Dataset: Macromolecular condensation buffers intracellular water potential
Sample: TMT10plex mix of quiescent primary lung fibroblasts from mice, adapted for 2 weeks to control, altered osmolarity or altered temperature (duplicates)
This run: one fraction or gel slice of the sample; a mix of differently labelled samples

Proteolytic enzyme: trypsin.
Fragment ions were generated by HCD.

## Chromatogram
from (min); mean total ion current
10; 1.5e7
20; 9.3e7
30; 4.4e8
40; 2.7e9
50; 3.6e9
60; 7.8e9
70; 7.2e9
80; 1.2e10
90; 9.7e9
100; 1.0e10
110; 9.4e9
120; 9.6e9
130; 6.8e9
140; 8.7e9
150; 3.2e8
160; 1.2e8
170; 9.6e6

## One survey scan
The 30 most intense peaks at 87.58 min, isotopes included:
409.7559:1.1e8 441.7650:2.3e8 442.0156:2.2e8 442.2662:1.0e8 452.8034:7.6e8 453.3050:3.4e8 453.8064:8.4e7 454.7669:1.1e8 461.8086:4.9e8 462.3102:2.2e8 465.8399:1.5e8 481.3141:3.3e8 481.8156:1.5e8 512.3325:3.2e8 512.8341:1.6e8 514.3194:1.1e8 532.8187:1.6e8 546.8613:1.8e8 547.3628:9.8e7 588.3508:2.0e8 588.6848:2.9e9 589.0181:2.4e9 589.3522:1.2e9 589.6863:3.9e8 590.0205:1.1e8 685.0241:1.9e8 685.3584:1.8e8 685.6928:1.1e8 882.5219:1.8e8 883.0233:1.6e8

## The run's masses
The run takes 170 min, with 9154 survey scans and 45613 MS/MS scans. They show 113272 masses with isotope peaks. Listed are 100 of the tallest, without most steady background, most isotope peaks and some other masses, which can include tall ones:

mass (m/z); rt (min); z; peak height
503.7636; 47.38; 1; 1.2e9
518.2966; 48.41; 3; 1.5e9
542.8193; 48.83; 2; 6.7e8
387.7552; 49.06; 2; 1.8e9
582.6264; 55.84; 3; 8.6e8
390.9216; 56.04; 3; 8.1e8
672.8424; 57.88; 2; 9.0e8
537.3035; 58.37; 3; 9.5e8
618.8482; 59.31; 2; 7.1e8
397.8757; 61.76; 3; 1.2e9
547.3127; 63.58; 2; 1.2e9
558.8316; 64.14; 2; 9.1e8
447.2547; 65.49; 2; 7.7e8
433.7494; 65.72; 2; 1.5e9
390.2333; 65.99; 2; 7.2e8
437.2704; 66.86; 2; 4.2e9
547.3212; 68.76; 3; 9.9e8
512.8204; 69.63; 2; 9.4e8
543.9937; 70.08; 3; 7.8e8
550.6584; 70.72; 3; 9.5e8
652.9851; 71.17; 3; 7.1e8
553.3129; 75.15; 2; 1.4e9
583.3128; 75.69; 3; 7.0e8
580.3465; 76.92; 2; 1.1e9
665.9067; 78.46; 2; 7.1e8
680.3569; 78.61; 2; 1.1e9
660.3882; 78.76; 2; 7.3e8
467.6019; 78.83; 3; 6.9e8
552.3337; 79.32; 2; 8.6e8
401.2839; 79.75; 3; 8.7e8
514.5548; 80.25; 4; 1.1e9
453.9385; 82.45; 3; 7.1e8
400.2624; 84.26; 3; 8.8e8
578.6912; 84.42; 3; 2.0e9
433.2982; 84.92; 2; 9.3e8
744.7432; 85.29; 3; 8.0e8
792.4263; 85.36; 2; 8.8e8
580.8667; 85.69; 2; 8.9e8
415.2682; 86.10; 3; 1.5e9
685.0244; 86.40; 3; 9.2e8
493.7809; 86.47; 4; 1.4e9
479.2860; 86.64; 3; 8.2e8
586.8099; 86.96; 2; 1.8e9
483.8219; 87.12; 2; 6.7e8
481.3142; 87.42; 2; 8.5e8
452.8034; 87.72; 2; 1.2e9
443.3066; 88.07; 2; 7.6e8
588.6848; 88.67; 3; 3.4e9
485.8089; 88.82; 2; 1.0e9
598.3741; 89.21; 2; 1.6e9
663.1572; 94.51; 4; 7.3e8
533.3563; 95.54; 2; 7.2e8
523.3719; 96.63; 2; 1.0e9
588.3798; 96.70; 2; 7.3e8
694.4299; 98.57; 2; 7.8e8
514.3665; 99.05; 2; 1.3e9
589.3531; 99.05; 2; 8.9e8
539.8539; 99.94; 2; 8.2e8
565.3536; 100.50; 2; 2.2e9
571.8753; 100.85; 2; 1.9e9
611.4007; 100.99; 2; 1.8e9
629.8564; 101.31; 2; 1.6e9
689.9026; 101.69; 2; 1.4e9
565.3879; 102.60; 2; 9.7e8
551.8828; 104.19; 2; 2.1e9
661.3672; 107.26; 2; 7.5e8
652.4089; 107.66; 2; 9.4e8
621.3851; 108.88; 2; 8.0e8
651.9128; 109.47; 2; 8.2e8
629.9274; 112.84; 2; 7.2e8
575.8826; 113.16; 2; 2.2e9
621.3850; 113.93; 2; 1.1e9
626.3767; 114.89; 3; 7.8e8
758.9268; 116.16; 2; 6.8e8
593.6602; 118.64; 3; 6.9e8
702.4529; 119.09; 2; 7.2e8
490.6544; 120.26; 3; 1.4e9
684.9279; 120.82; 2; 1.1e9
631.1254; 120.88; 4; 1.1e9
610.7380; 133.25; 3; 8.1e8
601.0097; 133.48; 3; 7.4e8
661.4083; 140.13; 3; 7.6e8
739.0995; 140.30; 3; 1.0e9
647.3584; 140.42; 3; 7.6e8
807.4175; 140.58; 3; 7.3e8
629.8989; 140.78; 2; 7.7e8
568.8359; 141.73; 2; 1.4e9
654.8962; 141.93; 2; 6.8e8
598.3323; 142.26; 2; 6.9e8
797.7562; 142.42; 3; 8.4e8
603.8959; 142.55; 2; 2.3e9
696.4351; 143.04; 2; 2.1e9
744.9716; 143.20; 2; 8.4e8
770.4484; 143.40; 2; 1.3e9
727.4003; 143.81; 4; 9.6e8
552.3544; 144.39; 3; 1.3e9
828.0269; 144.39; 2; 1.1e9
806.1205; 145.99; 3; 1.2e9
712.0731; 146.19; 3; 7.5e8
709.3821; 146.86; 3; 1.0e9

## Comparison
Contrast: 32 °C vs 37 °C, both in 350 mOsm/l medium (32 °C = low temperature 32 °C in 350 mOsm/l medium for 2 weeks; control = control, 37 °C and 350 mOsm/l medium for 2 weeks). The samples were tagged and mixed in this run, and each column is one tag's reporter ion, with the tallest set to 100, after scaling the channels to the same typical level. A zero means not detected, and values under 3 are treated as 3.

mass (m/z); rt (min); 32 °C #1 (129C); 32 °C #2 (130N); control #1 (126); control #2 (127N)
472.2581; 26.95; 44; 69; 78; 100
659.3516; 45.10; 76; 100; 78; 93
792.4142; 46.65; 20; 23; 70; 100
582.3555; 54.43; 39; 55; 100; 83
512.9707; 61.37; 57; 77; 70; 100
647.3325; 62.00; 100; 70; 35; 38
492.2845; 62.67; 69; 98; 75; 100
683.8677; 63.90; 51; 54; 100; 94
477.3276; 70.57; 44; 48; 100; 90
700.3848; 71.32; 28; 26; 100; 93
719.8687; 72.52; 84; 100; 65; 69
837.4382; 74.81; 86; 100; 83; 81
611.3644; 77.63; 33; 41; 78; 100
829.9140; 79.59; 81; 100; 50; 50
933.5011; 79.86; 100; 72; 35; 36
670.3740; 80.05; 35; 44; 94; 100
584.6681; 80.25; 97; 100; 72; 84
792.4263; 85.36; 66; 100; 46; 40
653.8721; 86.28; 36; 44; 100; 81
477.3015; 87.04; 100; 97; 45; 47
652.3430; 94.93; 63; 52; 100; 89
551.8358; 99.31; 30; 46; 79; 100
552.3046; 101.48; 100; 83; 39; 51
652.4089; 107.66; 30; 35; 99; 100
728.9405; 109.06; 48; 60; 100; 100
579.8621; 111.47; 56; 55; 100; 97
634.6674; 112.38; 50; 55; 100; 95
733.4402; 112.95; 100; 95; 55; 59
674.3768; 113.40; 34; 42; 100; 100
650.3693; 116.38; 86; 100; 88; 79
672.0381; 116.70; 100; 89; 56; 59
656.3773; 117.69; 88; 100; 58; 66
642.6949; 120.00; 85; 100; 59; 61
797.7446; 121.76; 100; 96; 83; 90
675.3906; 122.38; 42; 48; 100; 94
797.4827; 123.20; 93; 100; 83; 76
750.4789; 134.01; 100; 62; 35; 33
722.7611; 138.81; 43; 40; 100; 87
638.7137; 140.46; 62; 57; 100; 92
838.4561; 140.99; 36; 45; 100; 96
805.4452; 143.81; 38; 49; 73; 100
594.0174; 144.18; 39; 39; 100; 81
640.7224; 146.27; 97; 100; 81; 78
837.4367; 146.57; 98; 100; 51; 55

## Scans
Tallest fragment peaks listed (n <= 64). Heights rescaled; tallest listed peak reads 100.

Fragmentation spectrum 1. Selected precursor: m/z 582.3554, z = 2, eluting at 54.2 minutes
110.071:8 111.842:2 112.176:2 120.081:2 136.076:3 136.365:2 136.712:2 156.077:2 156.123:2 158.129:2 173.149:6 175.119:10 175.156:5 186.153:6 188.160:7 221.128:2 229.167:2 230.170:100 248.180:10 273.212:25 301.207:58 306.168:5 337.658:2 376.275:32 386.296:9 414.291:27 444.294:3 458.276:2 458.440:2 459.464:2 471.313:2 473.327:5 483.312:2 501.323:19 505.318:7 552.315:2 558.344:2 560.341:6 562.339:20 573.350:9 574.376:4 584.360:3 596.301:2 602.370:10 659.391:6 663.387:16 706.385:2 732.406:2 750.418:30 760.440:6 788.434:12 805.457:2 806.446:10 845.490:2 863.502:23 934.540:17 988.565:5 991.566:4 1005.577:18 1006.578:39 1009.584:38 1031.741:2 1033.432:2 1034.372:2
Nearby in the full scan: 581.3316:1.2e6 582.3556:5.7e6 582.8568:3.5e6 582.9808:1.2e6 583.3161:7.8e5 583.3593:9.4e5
Ions assigned: 230.170: intact tag, 301.207: b(1), 376.275: y(1), 750.418: y(5), 414.291: b(2), 273.212: a(1), 863.502: y(6), 562.339: y(3), 501.323: b(3), 663.387: y(4), 788.434: b(6), 602.370: b(4), 386.296: a(2), 573.350: prec-H2O++, 505.318: y(2), 659.391: b(5), 760.440: a(6), 473.327: a(3), 574.376: a(4), 584.360: b(4)-H2O, 483.312: b(3)-H2O, 732.406: y(5)-H2O, 845.490: y(6)-H2O
Top hit: [TMT6plex]-ALSTGEK[TMT6plex]
Chance of being right: 0.99

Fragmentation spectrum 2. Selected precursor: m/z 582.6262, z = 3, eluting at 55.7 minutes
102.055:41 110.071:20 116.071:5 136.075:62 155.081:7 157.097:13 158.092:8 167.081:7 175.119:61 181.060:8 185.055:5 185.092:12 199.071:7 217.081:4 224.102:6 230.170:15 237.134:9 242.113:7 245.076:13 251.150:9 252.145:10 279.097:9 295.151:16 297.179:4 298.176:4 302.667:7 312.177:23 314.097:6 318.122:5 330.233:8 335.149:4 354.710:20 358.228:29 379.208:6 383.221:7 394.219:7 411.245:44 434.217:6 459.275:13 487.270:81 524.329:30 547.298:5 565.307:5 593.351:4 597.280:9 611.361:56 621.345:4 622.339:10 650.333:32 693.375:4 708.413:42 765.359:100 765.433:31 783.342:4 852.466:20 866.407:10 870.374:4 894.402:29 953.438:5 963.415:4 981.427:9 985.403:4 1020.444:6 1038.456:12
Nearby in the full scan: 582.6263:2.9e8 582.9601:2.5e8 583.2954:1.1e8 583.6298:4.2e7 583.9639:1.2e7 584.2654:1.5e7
Ions assigned: 765.359: b(4), 487.270: b(2), 136.075: Imm-Y, 175.119: y(1), 611.361: y(5), 411.245: y(3), 708.413: y(6), 102.055: Imm-E, 650.333: b(3), 765.433: y(7), 524.329: y(4), 894.402: b(5), 358.228: b(1), 312.177: y(2), 110.071: Imm-H, 852.466: y(8), 354.710: y(6)++, 295.151: y(2)-NH3, 230.170: intact tag, 459.275: a(2), 157.097: int. PS-CO, 245.076: int. DE, 1038.456: b(7), 185.092: int. PS, 622.339: a(3), 866.407: a(5), 981.427: b(6), 279.097: int. YD, 237.134: int. VH, 158.092: y(1)-NH3, 330.233: a(1), 394.219: y(3)-NH3, 199.071: int. ES-H2O, 155.081: int. GP, 167.081: int. PS-H2O, 242.113: int. SGP, 383.221: y(7)++, 224.102: int. SGP-H2O, 1020.444: b(7)-H2O, 953.438: a(6), 963.415: b(6)-H2O, 593.351: y(5)-H2O, 298.176: int. PSI, 297.179: y(5)-H2O++, 217.081: int. ES
Top hit: [TMT6plex]-QEYDESGPSIVHR
Chance of being right: 0.99

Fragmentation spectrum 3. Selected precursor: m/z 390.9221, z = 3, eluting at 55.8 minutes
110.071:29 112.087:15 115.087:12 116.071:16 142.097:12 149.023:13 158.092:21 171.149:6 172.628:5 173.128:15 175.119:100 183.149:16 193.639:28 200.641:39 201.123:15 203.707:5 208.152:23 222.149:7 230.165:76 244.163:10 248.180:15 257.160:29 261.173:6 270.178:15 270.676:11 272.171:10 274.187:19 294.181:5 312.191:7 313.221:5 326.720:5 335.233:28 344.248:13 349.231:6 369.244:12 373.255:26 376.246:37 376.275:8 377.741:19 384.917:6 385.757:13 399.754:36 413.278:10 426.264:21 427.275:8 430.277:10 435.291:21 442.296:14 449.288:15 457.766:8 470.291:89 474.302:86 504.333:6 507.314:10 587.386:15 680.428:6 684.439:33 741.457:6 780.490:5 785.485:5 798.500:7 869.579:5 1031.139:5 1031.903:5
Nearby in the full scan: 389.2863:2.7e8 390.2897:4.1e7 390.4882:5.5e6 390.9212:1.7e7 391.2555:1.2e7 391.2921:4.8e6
Ions assigned: 175.119: y(1), 470.291: b(2)-NH3, 474.302: y(4), 399.754: b(5)++, 684.439: y(6), 257.160: y(2)-NH3, 193.639: b(1)++, 373.255: y(3), 158.092: y(1)-NH3, 274.187: y(2), 112.087: Imm-R-NH3, 173.128: int. TV-CO, 201.123: int. TV, 449.288: b(6)++, 587.386: y(5), 413.278: int. ITVV, 244.163: b(2)++, 312.191: int. TPI, 798.500: b(5), 680.428: b(4)-NH3, 384.917: prec-H2O+++, 349.231: b(4)++, 780.490: b(5)-H2O, 785.485: y(7), 294.181: int. TPI-H2O
Top hit: [TMT6plex]-RTPITVVR
Chance of being right: 0.99

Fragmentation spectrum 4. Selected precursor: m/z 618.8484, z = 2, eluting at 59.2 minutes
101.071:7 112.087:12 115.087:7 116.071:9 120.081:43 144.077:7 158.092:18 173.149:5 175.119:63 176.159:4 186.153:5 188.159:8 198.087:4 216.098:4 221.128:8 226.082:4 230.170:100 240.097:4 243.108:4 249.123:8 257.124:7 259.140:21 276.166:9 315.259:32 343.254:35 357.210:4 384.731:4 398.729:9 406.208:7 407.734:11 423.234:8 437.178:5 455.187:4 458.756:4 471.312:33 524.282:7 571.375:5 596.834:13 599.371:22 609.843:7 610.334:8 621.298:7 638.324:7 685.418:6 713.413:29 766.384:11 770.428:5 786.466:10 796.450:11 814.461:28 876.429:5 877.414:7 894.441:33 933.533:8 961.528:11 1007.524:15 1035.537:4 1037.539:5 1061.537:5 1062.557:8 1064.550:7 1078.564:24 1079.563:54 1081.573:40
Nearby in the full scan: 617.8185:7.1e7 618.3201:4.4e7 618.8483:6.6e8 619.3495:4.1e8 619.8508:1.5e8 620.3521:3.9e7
Ions assigned: 230.170: intact tag, 175.119: y(1), 120.081: Imm-F, 343.254: b(1), 471.312: b(2), 894.441: y(7), 315.259: a(1), 713.413: b(4), 814.461: b(5), 599.371: b(3), 259.140: y(2)-NH3, 158.092: y(1)-NH3, 112.087: Imm-R-NH3, 961.528: b(6), 766.384: y(6), 796.450: b(5)-H2O, 786.466: a(5), 276.166: y(2), 423.234: y(3), 933.533: a(6), 249.123: int. TF, 221.128: int. TF-CO, 610.334: prec-NH3++, 638.324: y(5), 406.208: y(3)-NH3, 877.414: y(7)-NH3, 257.124: int. QQ, 524.282: y(4), 609.843: prec-H2O++, 101.071: Imm-Q, 621.298: y(5)-NH3, 685.418: a(4), 876.429: y(7)-H2O, 571.375: a(3), 198.087: int. NT-H2O, 216.098: int. NT, 243.108: int. QN
Top hit: [TMT6plex]-IQQNTFTR
Chance of being right: 0.99

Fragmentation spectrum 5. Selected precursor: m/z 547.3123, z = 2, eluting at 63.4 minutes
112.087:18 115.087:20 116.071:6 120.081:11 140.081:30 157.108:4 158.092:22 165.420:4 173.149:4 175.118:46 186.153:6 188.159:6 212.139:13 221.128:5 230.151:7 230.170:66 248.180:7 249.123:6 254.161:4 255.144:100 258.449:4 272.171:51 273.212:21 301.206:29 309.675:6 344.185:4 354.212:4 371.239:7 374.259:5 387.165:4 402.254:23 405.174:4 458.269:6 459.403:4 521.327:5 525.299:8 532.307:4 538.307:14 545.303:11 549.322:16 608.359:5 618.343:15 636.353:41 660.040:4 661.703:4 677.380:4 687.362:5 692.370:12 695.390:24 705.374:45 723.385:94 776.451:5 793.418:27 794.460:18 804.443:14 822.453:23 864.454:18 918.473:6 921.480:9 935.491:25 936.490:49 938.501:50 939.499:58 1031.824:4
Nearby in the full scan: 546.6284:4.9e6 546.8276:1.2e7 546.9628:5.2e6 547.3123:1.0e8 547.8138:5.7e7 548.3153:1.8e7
Ions assigned: 255.144: y(2)-NH3, 723.385: b(5), 230.170: intact tag, 272.171: y(2), 175.118: y(1), 705.374: b(5)-H2O, 636.353: b(4), 301.206: b(1), 793.418: y(7), 695.390: a(5), 402.254: b(2), 822.453: b(6), 158.092: y(1)-NH3, 273.212: a(1), 112.087: Imm-R-NH3, 794.460: a(6), 549.322: b(3), 618.343: b(4)-H2O, 538.307: prec-H2O++, 804.443: b(6)-H2O, 692.370: y(6), 545.303: y(5), 120.081: Imm-F, 371.239: y(3), 458.269: y(4), 249.123: int. TF, 521.327: a(3), 608.359: a(4), 374.259: a(2), 221.128: y(4)-NH3++, 157.108: y(1)-H2O, 354.212: y(3)-NH3, 254.161: y(2)-H2O
Top hit: [TMT6plex]-ATFSSVPR
Chance of being right: 0.99

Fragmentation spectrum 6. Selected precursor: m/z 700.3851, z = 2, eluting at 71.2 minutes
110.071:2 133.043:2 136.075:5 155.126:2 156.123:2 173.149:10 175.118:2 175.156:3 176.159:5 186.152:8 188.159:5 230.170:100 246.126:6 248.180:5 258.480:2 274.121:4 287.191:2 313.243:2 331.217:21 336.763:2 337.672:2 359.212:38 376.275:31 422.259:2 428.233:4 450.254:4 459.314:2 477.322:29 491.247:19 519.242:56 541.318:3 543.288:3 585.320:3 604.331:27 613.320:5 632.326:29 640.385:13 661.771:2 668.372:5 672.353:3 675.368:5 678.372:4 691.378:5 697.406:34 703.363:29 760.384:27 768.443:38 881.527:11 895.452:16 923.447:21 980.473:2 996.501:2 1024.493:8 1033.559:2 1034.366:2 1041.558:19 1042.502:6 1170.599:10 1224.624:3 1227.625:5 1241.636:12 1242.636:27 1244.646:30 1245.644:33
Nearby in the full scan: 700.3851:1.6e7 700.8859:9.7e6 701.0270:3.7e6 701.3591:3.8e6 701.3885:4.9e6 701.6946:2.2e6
Ions assigned: 230.170: intact tag, 519.242: b(2), 768.443: y(5), 359.212: b(1), 697.406: y(4), 376.275: y(1), 477.322: y(2), 632.326: b(3), 703.363: b(4), 604.331: a(3), 760.384: b(5), 923.447: b(6), 331.217: a(1), 491.247: a(2), 1041.558: y(7), 895.452: a(6), 640.385: y(3), 881.527: y(6), 1024.493: b(7), 246.126: int. C[Carbamidomethyl]I-CO, 675.368: a(4), 136.075: Imm-Y, 691.378: prec-H2O++, 274.121: int. C[Carbamidomethyl]I, 133.043: Imm-C(cam), 459.314: y(2)-H2O, 996.501: a(7)
Top hit: [TMT6plex]-EC[Carbamidomethyl]IAGYTK[TMT6plex]
Chance of being right: 0.99

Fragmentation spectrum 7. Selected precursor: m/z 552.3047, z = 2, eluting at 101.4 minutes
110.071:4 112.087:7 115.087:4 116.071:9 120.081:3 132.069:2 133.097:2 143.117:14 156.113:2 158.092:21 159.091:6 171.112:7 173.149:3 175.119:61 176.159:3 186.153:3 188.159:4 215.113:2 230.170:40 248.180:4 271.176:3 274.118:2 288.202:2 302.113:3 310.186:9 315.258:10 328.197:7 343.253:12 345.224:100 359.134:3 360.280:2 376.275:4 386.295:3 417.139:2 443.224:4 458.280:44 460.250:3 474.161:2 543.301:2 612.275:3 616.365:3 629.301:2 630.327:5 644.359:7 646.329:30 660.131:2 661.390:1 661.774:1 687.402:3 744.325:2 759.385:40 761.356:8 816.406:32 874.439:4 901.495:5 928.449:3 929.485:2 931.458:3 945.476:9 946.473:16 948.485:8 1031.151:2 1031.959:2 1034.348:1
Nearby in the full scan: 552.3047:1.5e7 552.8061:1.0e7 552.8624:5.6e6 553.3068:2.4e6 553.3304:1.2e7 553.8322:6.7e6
Ions assigned: 345.224: y(3), 175.119: y(1), 458.280: b(2), 759.385: b(4), 230.170: intact tag, 816.406: b(5), 646.329: y(5), 158.092: y(1)-NH3, 143.117: int. GI-CO, 343.253: b(1), 315.258: a(1), 761.356: y(6), 171.112: int. GI, 644.359: b(3), 112.087: Imm-R-NH3, 328.197: y(3)-NH3, 159.091: Imm-W, 901.495: a(6), 443.224: y(4)-NH3, 302.113: int. DW, 616.365: a(3), 271.176: y(2)-NH3, 460.250: y(4), 359.134: int. WDG, 474.161: int. DWDG, 288.202: y(2), 417.139: int. DWD, 629.301: y(5)-NH3, 744.325: y(6)-NH3, 274.118: int. DW-CO, 929.485: b(6), 543.301: prec-H2O++
Top hit: [TMT6plex]-LDWDGIR
Chance of being right: 0.99

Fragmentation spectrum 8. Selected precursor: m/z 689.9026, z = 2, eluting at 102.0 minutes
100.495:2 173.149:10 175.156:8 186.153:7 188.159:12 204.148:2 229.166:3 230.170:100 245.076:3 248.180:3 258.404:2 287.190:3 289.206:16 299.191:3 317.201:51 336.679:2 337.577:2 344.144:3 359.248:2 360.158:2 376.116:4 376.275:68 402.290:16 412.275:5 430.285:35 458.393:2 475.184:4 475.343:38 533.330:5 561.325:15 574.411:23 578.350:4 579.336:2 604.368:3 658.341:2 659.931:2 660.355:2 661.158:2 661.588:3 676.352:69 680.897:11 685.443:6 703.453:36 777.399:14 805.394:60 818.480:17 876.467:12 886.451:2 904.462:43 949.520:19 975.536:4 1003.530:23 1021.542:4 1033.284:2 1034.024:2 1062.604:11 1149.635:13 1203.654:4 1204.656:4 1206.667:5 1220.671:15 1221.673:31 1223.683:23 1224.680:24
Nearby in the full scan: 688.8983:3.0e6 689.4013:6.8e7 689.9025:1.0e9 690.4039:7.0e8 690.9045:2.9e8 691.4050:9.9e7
Ions assigned: 230.170: intact tag, 676.352: b(4), 376.275: y(1), 805.394: b(5), 317.201: b(1), 904.462: b(6), 475.343: y(2), 703.453: y(4), 430.285: b(2), 574.411: y(3), 1003.530: b(7), 949.520: y(6), 818.480: y(5), 402.290: a(2), 289.206: a(1), 561.325: b(3), 777.399: a(5), 876.467: a(6), 1062.604: y(7), 680.897: prec-H2O++, 685.443: y(4)-H2O, 533.330: a(3), 412.275: b(2)-H2O, 376.116: int. MDE, 975.536: a(7), 475.184: int. MDEV, 245.076: int. DE, 344.144: int. DEV, 886.451: b(6)-H2O, 359.248: y(1)-NH3, 658.341: b(4)-H2O, 360.158: int. LMD
Top hit: [TMT6plex]-SLMDEVVK[TMT6plex]
Chance of being right: 0.99

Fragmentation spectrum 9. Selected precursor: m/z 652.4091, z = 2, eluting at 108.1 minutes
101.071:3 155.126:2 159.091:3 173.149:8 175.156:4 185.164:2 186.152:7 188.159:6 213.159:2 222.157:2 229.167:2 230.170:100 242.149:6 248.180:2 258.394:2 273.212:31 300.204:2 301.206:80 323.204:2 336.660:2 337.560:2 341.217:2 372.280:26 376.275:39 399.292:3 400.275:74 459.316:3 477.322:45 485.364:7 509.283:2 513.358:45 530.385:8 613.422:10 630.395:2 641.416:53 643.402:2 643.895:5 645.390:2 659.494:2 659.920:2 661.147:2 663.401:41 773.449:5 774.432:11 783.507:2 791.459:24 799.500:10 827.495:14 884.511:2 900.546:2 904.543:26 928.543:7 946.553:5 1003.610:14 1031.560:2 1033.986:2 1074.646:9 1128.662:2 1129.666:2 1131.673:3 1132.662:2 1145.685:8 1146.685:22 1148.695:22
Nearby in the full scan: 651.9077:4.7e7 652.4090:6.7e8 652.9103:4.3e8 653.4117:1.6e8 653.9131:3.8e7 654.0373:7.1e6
Ions assigned: 230.170: intact tag, 301.206: b(1), 400.275: b(2), 641.416: b(4), 513.358: b(3), 477.322: y(2), 663.401: y(3), 376.275: y(1), 273.212: a(1), 904.543: y(5), 372.280: a(2), 791.459: y(4), 1003.610: y(6), 827.495: b(5), 774.432: y(4)-NH3, 799.500: a(5), 613.422: a(4), 485.364: a(3), 928.543: b(6), 242.149: int. LQ, 773.449: y(4)-H2O, 643.895: prec-NH3++, 459.316: y(2)-H2O, 159.091: Imm-W, 101.071: Imm-Q, 643.402: prec-H2O++, 341.217: int. VLQ, 645.390: y(3)-H2O, 900.546: a(6), 185.164: int. VL-CO, 213.159: int. VL
Top hit: [TMT6plex]-AVLQWTK[TMT6plex]
Chance of being right: 0.99

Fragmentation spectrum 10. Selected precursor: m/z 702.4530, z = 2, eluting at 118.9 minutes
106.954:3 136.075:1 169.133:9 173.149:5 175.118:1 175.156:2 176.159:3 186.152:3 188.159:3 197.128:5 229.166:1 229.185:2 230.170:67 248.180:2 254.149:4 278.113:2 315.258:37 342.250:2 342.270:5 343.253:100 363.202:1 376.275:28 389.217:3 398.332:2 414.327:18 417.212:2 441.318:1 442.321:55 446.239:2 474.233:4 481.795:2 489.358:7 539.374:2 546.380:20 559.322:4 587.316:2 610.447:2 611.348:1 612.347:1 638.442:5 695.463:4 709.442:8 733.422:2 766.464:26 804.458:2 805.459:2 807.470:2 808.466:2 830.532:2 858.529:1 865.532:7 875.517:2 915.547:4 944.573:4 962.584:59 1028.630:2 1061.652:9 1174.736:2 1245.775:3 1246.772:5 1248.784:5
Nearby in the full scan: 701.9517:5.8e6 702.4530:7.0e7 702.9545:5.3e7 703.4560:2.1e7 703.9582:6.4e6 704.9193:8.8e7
Ions assigned: 343.253: b(1), 230.170: intact tag, 962.584: y(7), 442.321: b(2), 315.258: a(1), 376.275: y(1), 766.464: y(5), 546.380: y(3), 414.327: a(2), 1061.652: y(8), 169.133: int. VP-CO, 709.442: y(4), 865.532: y(6), 489.358: y(2), 197.128: int. VP, 638.442: b(4), 254.149: int. PVG, 915.547: b(7), 695.463: b(5), 474.233: int. PVGYG, 587.316: int. PVGYGI, 539.374: b(3), 481.795: y(7)++, 417.212: int. PVGY, 610.447: a(4), 830.532: a(6), 278.113: int. GYG, 1028.630: b(8), 858.529: b(6), 136.075: Imm-Y
Top hit: [TMT6plex]-LVPVGYGIK[TMT6plex]
Chance of being right: 0.99

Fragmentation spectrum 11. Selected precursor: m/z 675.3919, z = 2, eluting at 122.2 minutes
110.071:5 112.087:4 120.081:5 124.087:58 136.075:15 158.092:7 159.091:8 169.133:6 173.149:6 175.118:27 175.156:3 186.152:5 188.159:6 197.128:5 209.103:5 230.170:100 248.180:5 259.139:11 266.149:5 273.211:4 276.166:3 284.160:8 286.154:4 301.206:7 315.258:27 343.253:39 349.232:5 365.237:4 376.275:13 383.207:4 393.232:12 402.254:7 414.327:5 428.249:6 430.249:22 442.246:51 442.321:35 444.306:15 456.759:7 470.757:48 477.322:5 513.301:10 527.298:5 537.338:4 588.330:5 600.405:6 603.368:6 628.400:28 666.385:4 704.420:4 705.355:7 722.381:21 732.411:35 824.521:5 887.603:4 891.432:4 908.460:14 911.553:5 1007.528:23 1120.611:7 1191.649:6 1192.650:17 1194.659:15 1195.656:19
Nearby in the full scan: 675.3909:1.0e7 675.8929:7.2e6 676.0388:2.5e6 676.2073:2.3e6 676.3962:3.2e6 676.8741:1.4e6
Ions assigned: 230.170: intact tag, 343.253: b(1), 442.321: b(2), 628.400: b(3), 175.118: y(1), 315.258: a(1), 1007.528: y(8), 722.381: y(6), 136.075: Imm-Y, 908.460: y(7), 259.139: y(2)-NH3, 159.091: Imm-W, 284.160: int. PVS, 705.355: y(6)-NH3, 158.092: y(1)-NH3, 600.405: a(3), 414.327: a(2), 266.149: int. PVS-H2O, 824.521: b(5), 911.553: b(6), 383.207: int. VWP, 891.432: y(7)-NH3, 112.087: Imm-R-NH3, 666.385: prec-H2O++, 276.166: y(2)
Top hit: [TMT6plex]-IVWPVSYTR
Chance of being right: 0.99

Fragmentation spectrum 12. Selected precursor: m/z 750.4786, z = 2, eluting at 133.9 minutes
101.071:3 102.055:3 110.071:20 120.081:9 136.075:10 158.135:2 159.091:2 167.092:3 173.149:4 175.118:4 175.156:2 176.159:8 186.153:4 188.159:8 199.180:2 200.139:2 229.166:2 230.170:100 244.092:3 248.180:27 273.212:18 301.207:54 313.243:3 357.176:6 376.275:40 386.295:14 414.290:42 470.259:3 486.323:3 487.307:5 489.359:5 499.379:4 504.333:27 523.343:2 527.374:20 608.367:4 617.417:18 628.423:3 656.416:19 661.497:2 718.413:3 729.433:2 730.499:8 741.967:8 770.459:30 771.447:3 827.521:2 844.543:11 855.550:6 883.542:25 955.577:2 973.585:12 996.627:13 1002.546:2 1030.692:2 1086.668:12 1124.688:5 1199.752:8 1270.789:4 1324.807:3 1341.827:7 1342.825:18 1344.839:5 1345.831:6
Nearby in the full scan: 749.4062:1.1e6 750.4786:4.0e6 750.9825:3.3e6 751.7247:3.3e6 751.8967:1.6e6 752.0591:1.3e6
Ions assigned: 230.170: intact tag, 301.207: b(1), 414.290: b(2), 376.275: y(1), 770.459: b(5), 504.333: y(2), 883.542: b(6), 527.374: b(3), 656.416: b(4), 273.212: a(1), 617.417: y(3), 386.295: a(2), 996.627: b(7), 973.585: y(6), 1086.668: y(7), 844.543: y(5), 730.499: y(4), 741.967: prec-NH3++, 1199.752: y(8), 855.550: a(6), 357.176: int. IEN, 1124.688: b(8), 499.379: a(3), 628.423: a(4), 486.323: y(2)-H2O, 470.259: int. IIEN, 101.071: Imm-Q, 102.055: Imm-E, 244.092: int. EN, 827.521: y(5)-NH3, 955.577: y(6)-H2O
Top hit: [TMT6plex]-AIIENLIQK[TMT6plex]
Chance of being right: 0.99

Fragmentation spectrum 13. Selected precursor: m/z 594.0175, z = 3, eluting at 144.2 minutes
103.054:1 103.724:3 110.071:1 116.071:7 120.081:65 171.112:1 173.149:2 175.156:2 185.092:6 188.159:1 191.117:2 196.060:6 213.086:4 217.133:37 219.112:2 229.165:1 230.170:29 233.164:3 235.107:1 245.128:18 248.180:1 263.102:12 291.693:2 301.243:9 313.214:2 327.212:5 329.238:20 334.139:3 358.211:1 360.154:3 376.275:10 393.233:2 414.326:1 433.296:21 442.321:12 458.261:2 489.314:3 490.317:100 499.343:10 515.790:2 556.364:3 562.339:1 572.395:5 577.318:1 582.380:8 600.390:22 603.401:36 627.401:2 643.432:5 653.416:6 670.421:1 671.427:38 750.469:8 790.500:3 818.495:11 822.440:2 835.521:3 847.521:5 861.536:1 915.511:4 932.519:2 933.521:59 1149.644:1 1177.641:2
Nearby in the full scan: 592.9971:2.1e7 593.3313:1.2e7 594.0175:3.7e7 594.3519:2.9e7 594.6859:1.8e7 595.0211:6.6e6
Ions assigned: 490.317: y(3), 120.081: Imm-F, 933.521: b(7), 671.427: b(5), 217.133: int. PF-CO, 603.401: y(4), 230.170: intact tag, 600.390: b(4), 433.296: y(2), 329.238: b(1), 245.128: int. PF, 442.321: b(2), 263.102: int. FD, 818.495: b(6), 499.343: b(3), 376.275: y(1), 301.243: a(1), 582.380: b(4)-H2O, 750.469: y(5), 653.416: b(5)-H2O, 185.092: int. DP-CO, 847.521: y(6), 643.432: a(5), 572.395: a(4), 915.511: b(7)-H2O, 213.086: int. DP, 790.500: a(6), 360.154: int. FDP, 334.139: int. AFD, 191.117: int. AF-CO, 219.112: int. AF, 1177.641: b(9), 414.326: a(2), 1149.644: a(9), 171.112: int. LG, 358.211: int. PFL, 235.107: int. FD-CO
Top hit: [TMT6plex]-VLGTAFDPFLGGK[TMT6plex]
Chance of being right: 0.99

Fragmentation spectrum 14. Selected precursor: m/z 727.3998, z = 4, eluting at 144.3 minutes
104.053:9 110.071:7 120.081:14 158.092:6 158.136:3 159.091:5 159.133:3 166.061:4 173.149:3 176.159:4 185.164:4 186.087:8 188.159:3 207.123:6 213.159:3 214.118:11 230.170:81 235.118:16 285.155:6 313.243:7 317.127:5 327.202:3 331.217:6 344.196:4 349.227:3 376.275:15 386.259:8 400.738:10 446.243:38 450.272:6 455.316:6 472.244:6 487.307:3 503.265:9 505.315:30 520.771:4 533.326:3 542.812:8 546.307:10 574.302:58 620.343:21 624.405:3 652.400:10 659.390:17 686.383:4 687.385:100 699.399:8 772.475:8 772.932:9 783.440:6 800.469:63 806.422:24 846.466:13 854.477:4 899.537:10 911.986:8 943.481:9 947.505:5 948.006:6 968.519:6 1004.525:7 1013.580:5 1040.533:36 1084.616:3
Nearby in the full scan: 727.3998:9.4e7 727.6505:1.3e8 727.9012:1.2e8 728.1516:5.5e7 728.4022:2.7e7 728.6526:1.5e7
Ions assigned: 687.385: b(5), 230.170: intact tag, 800.469: b(6), 574.302: b(4), 446.243: b(2), 1040.533: y(6), 505.315: y(2), 806.422: y(4), 620.343: y(3), 659.390: a(5), 235.118: int. PH, 376.275: y(1), 120.081: Imm-F, 846.466: y(9)++, 214.118: int. VN, 546.307: a(4), 652.400: int. FFK[TMT6plex], 899.537: b(7), 772.932: y(8)++, 943.481: y(5), 503.265: b(3), 104.053: Imm-M, 699.399: y(7)++, 911.986: y(10)++, 186.087: int. NA, 772.475: a(6), 1004.525: y(12)++, 110.071: Imm-H, 783.440: int. MFFK[TMT6plex], 331.217: b(1), 948.006: y(11)++ 13C, 285.155: int. VNA, 158.092: int. NA-CO, 455.316: int. K[TMT6plex]P, 207.123: int. PH-CO, 472.244: y(5)++, 1013.580: b(8), 317.127: int. NAM, 947.505: y(11)++, 159.091: Imm-W, 185.164: int. LV-CO, 520.771: y(6)++, 1084.616: b(9), 327.202: int. LVN, 487.307: y(2)-H2O, 213.159: int. LV
Top hit: [TMT6plex]-TDGALLVNAMFFK[TMT6plex]PHWDEK[TMT6plex]
Chance of being right: 0.99

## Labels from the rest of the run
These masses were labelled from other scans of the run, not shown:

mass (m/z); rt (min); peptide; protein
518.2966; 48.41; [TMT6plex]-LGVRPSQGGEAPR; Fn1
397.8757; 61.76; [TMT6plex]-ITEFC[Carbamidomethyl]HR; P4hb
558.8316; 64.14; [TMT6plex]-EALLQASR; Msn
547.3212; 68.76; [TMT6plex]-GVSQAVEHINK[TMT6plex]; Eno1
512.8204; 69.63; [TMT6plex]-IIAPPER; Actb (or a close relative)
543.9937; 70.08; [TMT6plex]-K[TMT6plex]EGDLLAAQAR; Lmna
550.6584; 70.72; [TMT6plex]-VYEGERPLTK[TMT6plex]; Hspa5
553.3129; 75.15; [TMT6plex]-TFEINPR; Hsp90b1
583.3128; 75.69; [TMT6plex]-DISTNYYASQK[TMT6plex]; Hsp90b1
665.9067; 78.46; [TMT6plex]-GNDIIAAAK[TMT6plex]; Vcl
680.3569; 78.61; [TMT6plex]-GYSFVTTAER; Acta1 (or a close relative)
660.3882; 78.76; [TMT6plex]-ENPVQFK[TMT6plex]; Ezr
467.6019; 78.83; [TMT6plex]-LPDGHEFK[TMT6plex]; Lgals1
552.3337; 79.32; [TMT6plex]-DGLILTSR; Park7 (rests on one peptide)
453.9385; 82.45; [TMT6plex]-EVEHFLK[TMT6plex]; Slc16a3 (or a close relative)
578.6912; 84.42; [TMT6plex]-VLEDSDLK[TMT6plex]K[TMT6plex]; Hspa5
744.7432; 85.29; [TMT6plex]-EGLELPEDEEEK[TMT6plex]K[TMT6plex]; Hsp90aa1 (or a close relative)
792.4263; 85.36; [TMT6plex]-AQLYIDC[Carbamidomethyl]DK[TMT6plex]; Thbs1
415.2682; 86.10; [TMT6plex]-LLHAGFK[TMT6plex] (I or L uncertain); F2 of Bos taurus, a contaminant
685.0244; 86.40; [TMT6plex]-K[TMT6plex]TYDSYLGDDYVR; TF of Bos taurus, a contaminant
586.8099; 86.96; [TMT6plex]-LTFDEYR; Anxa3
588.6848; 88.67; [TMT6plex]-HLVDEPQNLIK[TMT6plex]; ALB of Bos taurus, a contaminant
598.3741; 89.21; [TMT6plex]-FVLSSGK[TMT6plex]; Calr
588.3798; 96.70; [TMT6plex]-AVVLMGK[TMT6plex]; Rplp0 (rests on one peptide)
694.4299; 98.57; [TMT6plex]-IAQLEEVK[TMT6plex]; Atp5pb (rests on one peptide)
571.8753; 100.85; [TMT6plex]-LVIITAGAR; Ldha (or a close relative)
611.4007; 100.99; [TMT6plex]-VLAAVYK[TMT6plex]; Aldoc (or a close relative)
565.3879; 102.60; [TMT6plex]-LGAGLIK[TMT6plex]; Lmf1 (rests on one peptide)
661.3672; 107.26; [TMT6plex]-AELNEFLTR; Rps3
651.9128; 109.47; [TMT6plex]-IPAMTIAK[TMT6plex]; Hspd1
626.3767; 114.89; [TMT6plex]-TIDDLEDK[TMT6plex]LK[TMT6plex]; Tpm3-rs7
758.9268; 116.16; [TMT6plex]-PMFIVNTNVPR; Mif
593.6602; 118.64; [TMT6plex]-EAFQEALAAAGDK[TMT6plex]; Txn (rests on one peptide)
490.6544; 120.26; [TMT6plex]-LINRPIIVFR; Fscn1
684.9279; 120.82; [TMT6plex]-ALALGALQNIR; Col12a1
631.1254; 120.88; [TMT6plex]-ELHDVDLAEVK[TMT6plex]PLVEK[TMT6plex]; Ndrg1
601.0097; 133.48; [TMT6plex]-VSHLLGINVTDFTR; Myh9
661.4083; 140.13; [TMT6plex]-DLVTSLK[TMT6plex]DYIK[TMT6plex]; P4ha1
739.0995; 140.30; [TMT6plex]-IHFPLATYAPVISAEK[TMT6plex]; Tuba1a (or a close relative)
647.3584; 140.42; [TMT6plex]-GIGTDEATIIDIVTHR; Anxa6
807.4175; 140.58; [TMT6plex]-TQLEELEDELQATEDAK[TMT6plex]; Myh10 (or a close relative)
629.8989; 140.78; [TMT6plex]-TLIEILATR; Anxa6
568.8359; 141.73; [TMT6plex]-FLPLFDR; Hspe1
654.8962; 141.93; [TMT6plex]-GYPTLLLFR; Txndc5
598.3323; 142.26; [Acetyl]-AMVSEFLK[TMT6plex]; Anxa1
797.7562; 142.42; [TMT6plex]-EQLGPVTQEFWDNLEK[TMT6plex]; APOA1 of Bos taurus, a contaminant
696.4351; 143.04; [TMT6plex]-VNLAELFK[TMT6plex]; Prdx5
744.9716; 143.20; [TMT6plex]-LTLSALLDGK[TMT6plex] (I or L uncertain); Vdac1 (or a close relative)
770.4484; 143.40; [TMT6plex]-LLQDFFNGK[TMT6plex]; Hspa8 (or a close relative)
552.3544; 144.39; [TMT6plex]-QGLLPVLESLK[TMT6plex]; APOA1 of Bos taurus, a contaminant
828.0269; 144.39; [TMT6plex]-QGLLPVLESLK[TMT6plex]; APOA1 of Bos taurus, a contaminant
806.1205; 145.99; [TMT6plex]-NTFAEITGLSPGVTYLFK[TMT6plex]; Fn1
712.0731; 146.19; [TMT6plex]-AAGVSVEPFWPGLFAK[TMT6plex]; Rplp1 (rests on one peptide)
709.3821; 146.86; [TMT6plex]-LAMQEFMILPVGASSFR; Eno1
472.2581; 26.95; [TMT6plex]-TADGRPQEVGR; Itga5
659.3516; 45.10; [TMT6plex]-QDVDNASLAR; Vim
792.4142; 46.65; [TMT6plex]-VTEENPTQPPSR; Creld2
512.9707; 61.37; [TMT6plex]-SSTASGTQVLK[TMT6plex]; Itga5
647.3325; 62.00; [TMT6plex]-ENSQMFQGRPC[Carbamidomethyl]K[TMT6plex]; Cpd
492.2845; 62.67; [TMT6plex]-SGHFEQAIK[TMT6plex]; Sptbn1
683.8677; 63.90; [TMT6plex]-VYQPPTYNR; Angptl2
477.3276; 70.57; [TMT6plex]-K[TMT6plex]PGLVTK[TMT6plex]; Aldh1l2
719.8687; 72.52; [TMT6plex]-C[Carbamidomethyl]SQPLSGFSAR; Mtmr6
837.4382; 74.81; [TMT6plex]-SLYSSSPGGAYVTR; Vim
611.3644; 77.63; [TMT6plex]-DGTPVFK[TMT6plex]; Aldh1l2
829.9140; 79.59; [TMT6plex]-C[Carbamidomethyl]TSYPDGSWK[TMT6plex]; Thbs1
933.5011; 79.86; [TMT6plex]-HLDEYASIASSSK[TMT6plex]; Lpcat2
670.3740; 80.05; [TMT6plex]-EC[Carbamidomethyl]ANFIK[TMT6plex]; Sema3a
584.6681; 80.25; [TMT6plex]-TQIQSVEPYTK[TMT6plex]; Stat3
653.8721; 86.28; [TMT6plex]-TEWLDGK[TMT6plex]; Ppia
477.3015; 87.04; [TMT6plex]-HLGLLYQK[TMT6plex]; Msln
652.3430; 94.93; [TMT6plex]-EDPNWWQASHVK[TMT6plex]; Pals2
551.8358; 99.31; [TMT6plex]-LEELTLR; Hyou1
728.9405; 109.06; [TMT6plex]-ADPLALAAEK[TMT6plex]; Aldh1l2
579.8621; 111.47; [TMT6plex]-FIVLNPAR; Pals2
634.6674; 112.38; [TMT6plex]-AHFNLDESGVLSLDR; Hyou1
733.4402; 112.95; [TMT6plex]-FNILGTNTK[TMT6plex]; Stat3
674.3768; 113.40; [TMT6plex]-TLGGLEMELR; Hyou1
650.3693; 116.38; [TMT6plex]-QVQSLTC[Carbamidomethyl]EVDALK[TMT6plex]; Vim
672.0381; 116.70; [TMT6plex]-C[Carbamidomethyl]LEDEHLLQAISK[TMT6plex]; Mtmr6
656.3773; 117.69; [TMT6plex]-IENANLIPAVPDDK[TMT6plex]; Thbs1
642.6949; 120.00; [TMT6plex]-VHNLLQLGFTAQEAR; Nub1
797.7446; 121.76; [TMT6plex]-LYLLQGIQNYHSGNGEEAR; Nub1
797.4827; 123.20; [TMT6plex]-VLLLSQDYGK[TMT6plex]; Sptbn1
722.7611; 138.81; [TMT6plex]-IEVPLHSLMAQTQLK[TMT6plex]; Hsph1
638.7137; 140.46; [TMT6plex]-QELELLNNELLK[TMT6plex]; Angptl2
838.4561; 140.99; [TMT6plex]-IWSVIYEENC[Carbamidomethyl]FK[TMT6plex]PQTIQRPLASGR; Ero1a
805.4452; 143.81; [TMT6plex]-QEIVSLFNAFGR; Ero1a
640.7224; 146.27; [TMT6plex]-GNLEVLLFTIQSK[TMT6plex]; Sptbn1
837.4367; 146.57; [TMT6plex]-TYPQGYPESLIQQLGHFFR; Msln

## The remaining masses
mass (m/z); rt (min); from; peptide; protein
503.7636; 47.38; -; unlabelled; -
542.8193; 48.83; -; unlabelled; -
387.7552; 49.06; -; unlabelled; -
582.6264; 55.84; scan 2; [TMT6plex]-QEYDESGPSIVHR; Actb (or a close relative)
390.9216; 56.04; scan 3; [TMT6plex]-RTPITVVR; Gsn
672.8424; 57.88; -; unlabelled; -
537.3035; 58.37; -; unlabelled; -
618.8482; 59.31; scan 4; [TMT6plex]-IQQNTFTR; Flna (or a close relative)
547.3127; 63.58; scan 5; [TMT6plex]-ATFSSVPR; Hspg2
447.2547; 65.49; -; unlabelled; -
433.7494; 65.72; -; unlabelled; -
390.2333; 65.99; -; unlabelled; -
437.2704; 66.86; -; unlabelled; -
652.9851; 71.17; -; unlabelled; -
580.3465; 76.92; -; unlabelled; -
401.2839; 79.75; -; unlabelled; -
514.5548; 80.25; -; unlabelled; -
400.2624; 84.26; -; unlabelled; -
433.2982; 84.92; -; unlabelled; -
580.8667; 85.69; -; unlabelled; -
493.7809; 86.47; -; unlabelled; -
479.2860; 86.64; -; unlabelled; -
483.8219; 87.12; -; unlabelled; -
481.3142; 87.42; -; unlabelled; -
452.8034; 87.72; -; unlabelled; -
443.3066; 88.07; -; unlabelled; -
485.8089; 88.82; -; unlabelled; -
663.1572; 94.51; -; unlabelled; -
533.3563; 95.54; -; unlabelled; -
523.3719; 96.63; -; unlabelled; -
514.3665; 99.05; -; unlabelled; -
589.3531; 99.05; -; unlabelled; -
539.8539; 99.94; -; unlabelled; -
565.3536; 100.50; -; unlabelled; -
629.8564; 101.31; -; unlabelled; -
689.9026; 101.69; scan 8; [TMT6plex]-SLMDEVVK[TMT6plex]; Pgk1
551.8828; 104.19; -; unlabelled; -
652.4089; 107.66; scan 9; [TMT6plex]-AVLQWTK[TMT6plex]; Ero1a
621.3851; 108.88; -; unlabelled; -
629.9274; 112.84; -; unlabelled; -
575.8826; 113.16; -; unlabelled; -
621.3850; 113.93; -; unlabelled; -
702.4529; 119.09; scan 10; [TMT6plex]-LVPVGYGIK[TMT6plex]; Eef1b
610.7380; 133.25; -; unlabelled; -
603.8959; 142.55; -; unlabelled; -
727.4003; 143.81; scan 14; [TMT6plex]-TDGALLVNAMFFK[TMT6plex]PHWDEK[TMT6plex]; Serpinh1
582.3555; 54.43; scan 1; [TMT6plex]-ALSTGEK[TMT6plex]; Ppia
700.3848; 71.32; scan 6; [TMT6plex]-EC[Carbamidomethyl]IAGYTK[TMT6plex]; Creld2
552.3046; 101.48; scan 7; [TMT6plex]-LDWDGIR; Lpcat2
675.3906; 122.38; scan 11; [TMT6plex]-IVWPVSYTR; Sema3a
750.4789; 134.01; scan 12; [TMT6plex]-AIIENLIQK[TMT6plex]; Cpd
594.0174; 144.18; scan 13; [TMT6plex]-VLGTAFDPFLGGK[TMT6plex]; Hsph1

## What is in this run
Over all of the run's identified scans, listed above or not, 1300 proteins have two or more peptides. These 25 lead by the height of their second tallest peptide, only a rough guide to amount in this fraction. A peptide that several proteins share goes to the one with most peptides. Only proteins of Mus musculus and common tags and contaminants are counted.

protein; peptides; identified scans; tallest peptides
Fibronectin (Fn1, P11276); 23; 167; 1.5e9 1.2e9 7.2e8
Alpha-enolase (Eno1, P17182); 7; 84; 1.0e9 9.9e8 5.7e8
Endoplasmic reticulum chaperone BiP (Hspa5, P20029); 10; 60; 2.0e9 9.5e8 1.3e8
Actin, cytoplasmic 1 (Actb, P60710); 14; 40; 9.4e8 8.6e8 1.9e8
Apolipoprotein A-I (APOA1, P15497, Bos taurus), a common contaminant; 8; 38; 1.3e9 8.4e8 3.5e8
Annexin A6 (Anxa6, P14824); 8; 19; 7.7e8 7.6e8 4.6e8
Myosin-9 (Myh9, Q8VDD5); 19; 55; 1.1e9 7.4e8 1.8e8
Endoplasmin (Hsp90b1, P08113); 9; 34; 1.4e9 7.0e8 4.8e8
Tropomyosin 3, related sequence 7 (Tpm3-rs7, D3Z2H9); 5; 19; 7.8e8 7.0e8 4.1e7
Protein disulfide-isomerase (P4hb, P09103); 6; 23; 1.2e9 6.4e8 1.8e8
Serotransferrin (TF, Q29443, Bos taurus), a common contaminant; 11; 143; 9.2e8 5.7e8 2.4e8
Thrombospondin-1 (Thbs1, P35441); 16; 92; 8.8e8 5.6e8 4.7e8
Prelamin-A/C (Lmna, P48678); 13; 50; 7.8e8 5.4e8 3.2e8
Peroxiredoxin-6 (Prdx6, Q6A0D0); 3; 11; 6.4e8 5.1e8 5.0e5
Transitional endoplasmic reticulum ATPase (Vcp, Q01853); 9; 27; 5.0e8 4.9e8 3.9e8
Collagen alpha-1(XII) chain (Col12a1, Q60847); 22; 84; 1.1e9 4.7e8 3.2e8
Heat shock cognate 71 kDa protein (Hspa8, P63017); 11; 64; 1.3e9 4.7e8 9.0e7
Myosin-10 (Myh10, Q61879); 22; 44; 7.3e8 4.7e8 2.5e8
Annexin A1 (Anxa1, P10107); 9; 73; 6.9e8 4.6e8 1.2e8
Fascin (Fscn1, Q61553); 5; 30; 1.4e9 4.2e8 3.5e8
Protein disulfide-isomerase A3 (Pdia3, P27773); 13; 65; 6.7e8 4.0e8 3.5e8
Basement membrane-specific heparan sulfate proteoglycan core protein (Hspg2, E9PZ16); 16; 42; 1.2e9 4.0e8 2.6e8
Albumin (ALB, P02769, Bos taurus), a common contaminant; 25; 161; 3.4e9 3.9e8 2.7e8
Hypoxia up-regulated protein 1 (Hyou1, Q9JKR6); 10; 33; 4.5e8 3.6e8 1.0e8
Transgelin-2 (Tagln2, Q9WVA4); 5; 23; 4.4e8 3.6e8 1.0e8

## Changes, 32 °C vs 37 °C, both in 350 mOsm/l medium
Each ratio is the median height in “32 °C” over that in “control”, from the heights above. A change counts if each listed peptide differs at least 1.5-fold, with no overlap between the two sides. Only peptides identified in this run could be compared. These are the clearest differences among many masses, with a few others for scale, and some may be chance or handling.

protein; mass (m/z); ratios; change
Carboxypeptidase D (Cpd, O89001); 750.4789, 647.3325; 2.4, 2.3; higher in 32 °C
Lysophosphatidylcholine acyltransferase 2 (Lpcat2, Q8BYI6); 552.3046, 933.5011; 2.03, 2.4; higher in 32 °C
Mesothelin (Msln, Q61468); 477.3015, 837.4367; 2.1, 1.9; higher in 32 °C
Thrombospondin-1 (Thbs1, P35441); 792.4263, 829.9140, 656.3773; 1.9, 1.8, 1.52; higher in 32 °C
Phosphatidylinositol-3,5-bisphosphate 3-phosphatase MTMR6 (Mtmr6, Q8VE11); 672.0381, 719.8687; 1.6, 1.4; no clear change
Signal transducer and activator of transcription 3 (Stat3, P42227); 733.4402, 584.6681; 1.7, 1.3; no clear change
NEDD8 ultimate buster 1 (Nub1, P54729); 642.6949, 797.7446; 1.54, 1.1; no clear change
Spectrin beta chain, non-erythrocytic 1 (Sptbn1, Q62261); 797.4827, 492.2845, 640.7224; 1.2, 0.95, 1.2; no clear change
Vimentin (Vim, P20152); 650.3693, 659.3516, 837.4382; 1.1, 1, 1.1; no clear change
Integrin alpha-5 (Itga5, P11688); 512.9707, 472.2581; 0.79, 0.63; no clear change
Protein PALS2 (Pals2, Q9JLB0); 579.8621, 652.3430; 0.56, 0.61; lower in 32 °C
Angiopoietin-related protein 2 (Angptl2, Q9R045); 638.7137, 683.8677; 0.62, 0.54; lower in 32 °C
Mitochondrial 10-formyltetrahydrofolate dehydrogenase (Aldh1l2, Q8K009); 611.3644, 728.9405, 477.3276; 0.42, 0.54, 0.48; lower in 32 °C
Peptidyl-prolyl cis-trans isomerase A (Ppia, P17742); 582.3555, 653.8721; 0.51, 0.44; lower in 32 °C
Heat shock protein 105 kDa (Hsph1, Q61699); 594.0174, 722.7611; 0.43, 0.44; lower in 32 °C
Semaphorin-3A (Sema3a, O08665); 675.3906, 670.3740; 0.46, 0.41; lower in 32 °C
Hypoxia up-regulated protein 1 (Hyou1, Q9JKR6); 674.3768, 551.8358, 634.6674; 0.38, 0.42, 0.54; lower in 32 °C
ERO1-like protein alpha (Ero1a, Q8R180); 652.4089, 838.4561, 805.4452; 0.33, 0.41, 0.503; lower in 32 °C
Protein disulfide isomerase Creld2 (Creld2, Q9CYA0); 700.3848, 792.4142; 0.28, 0.253; lower in 32 °C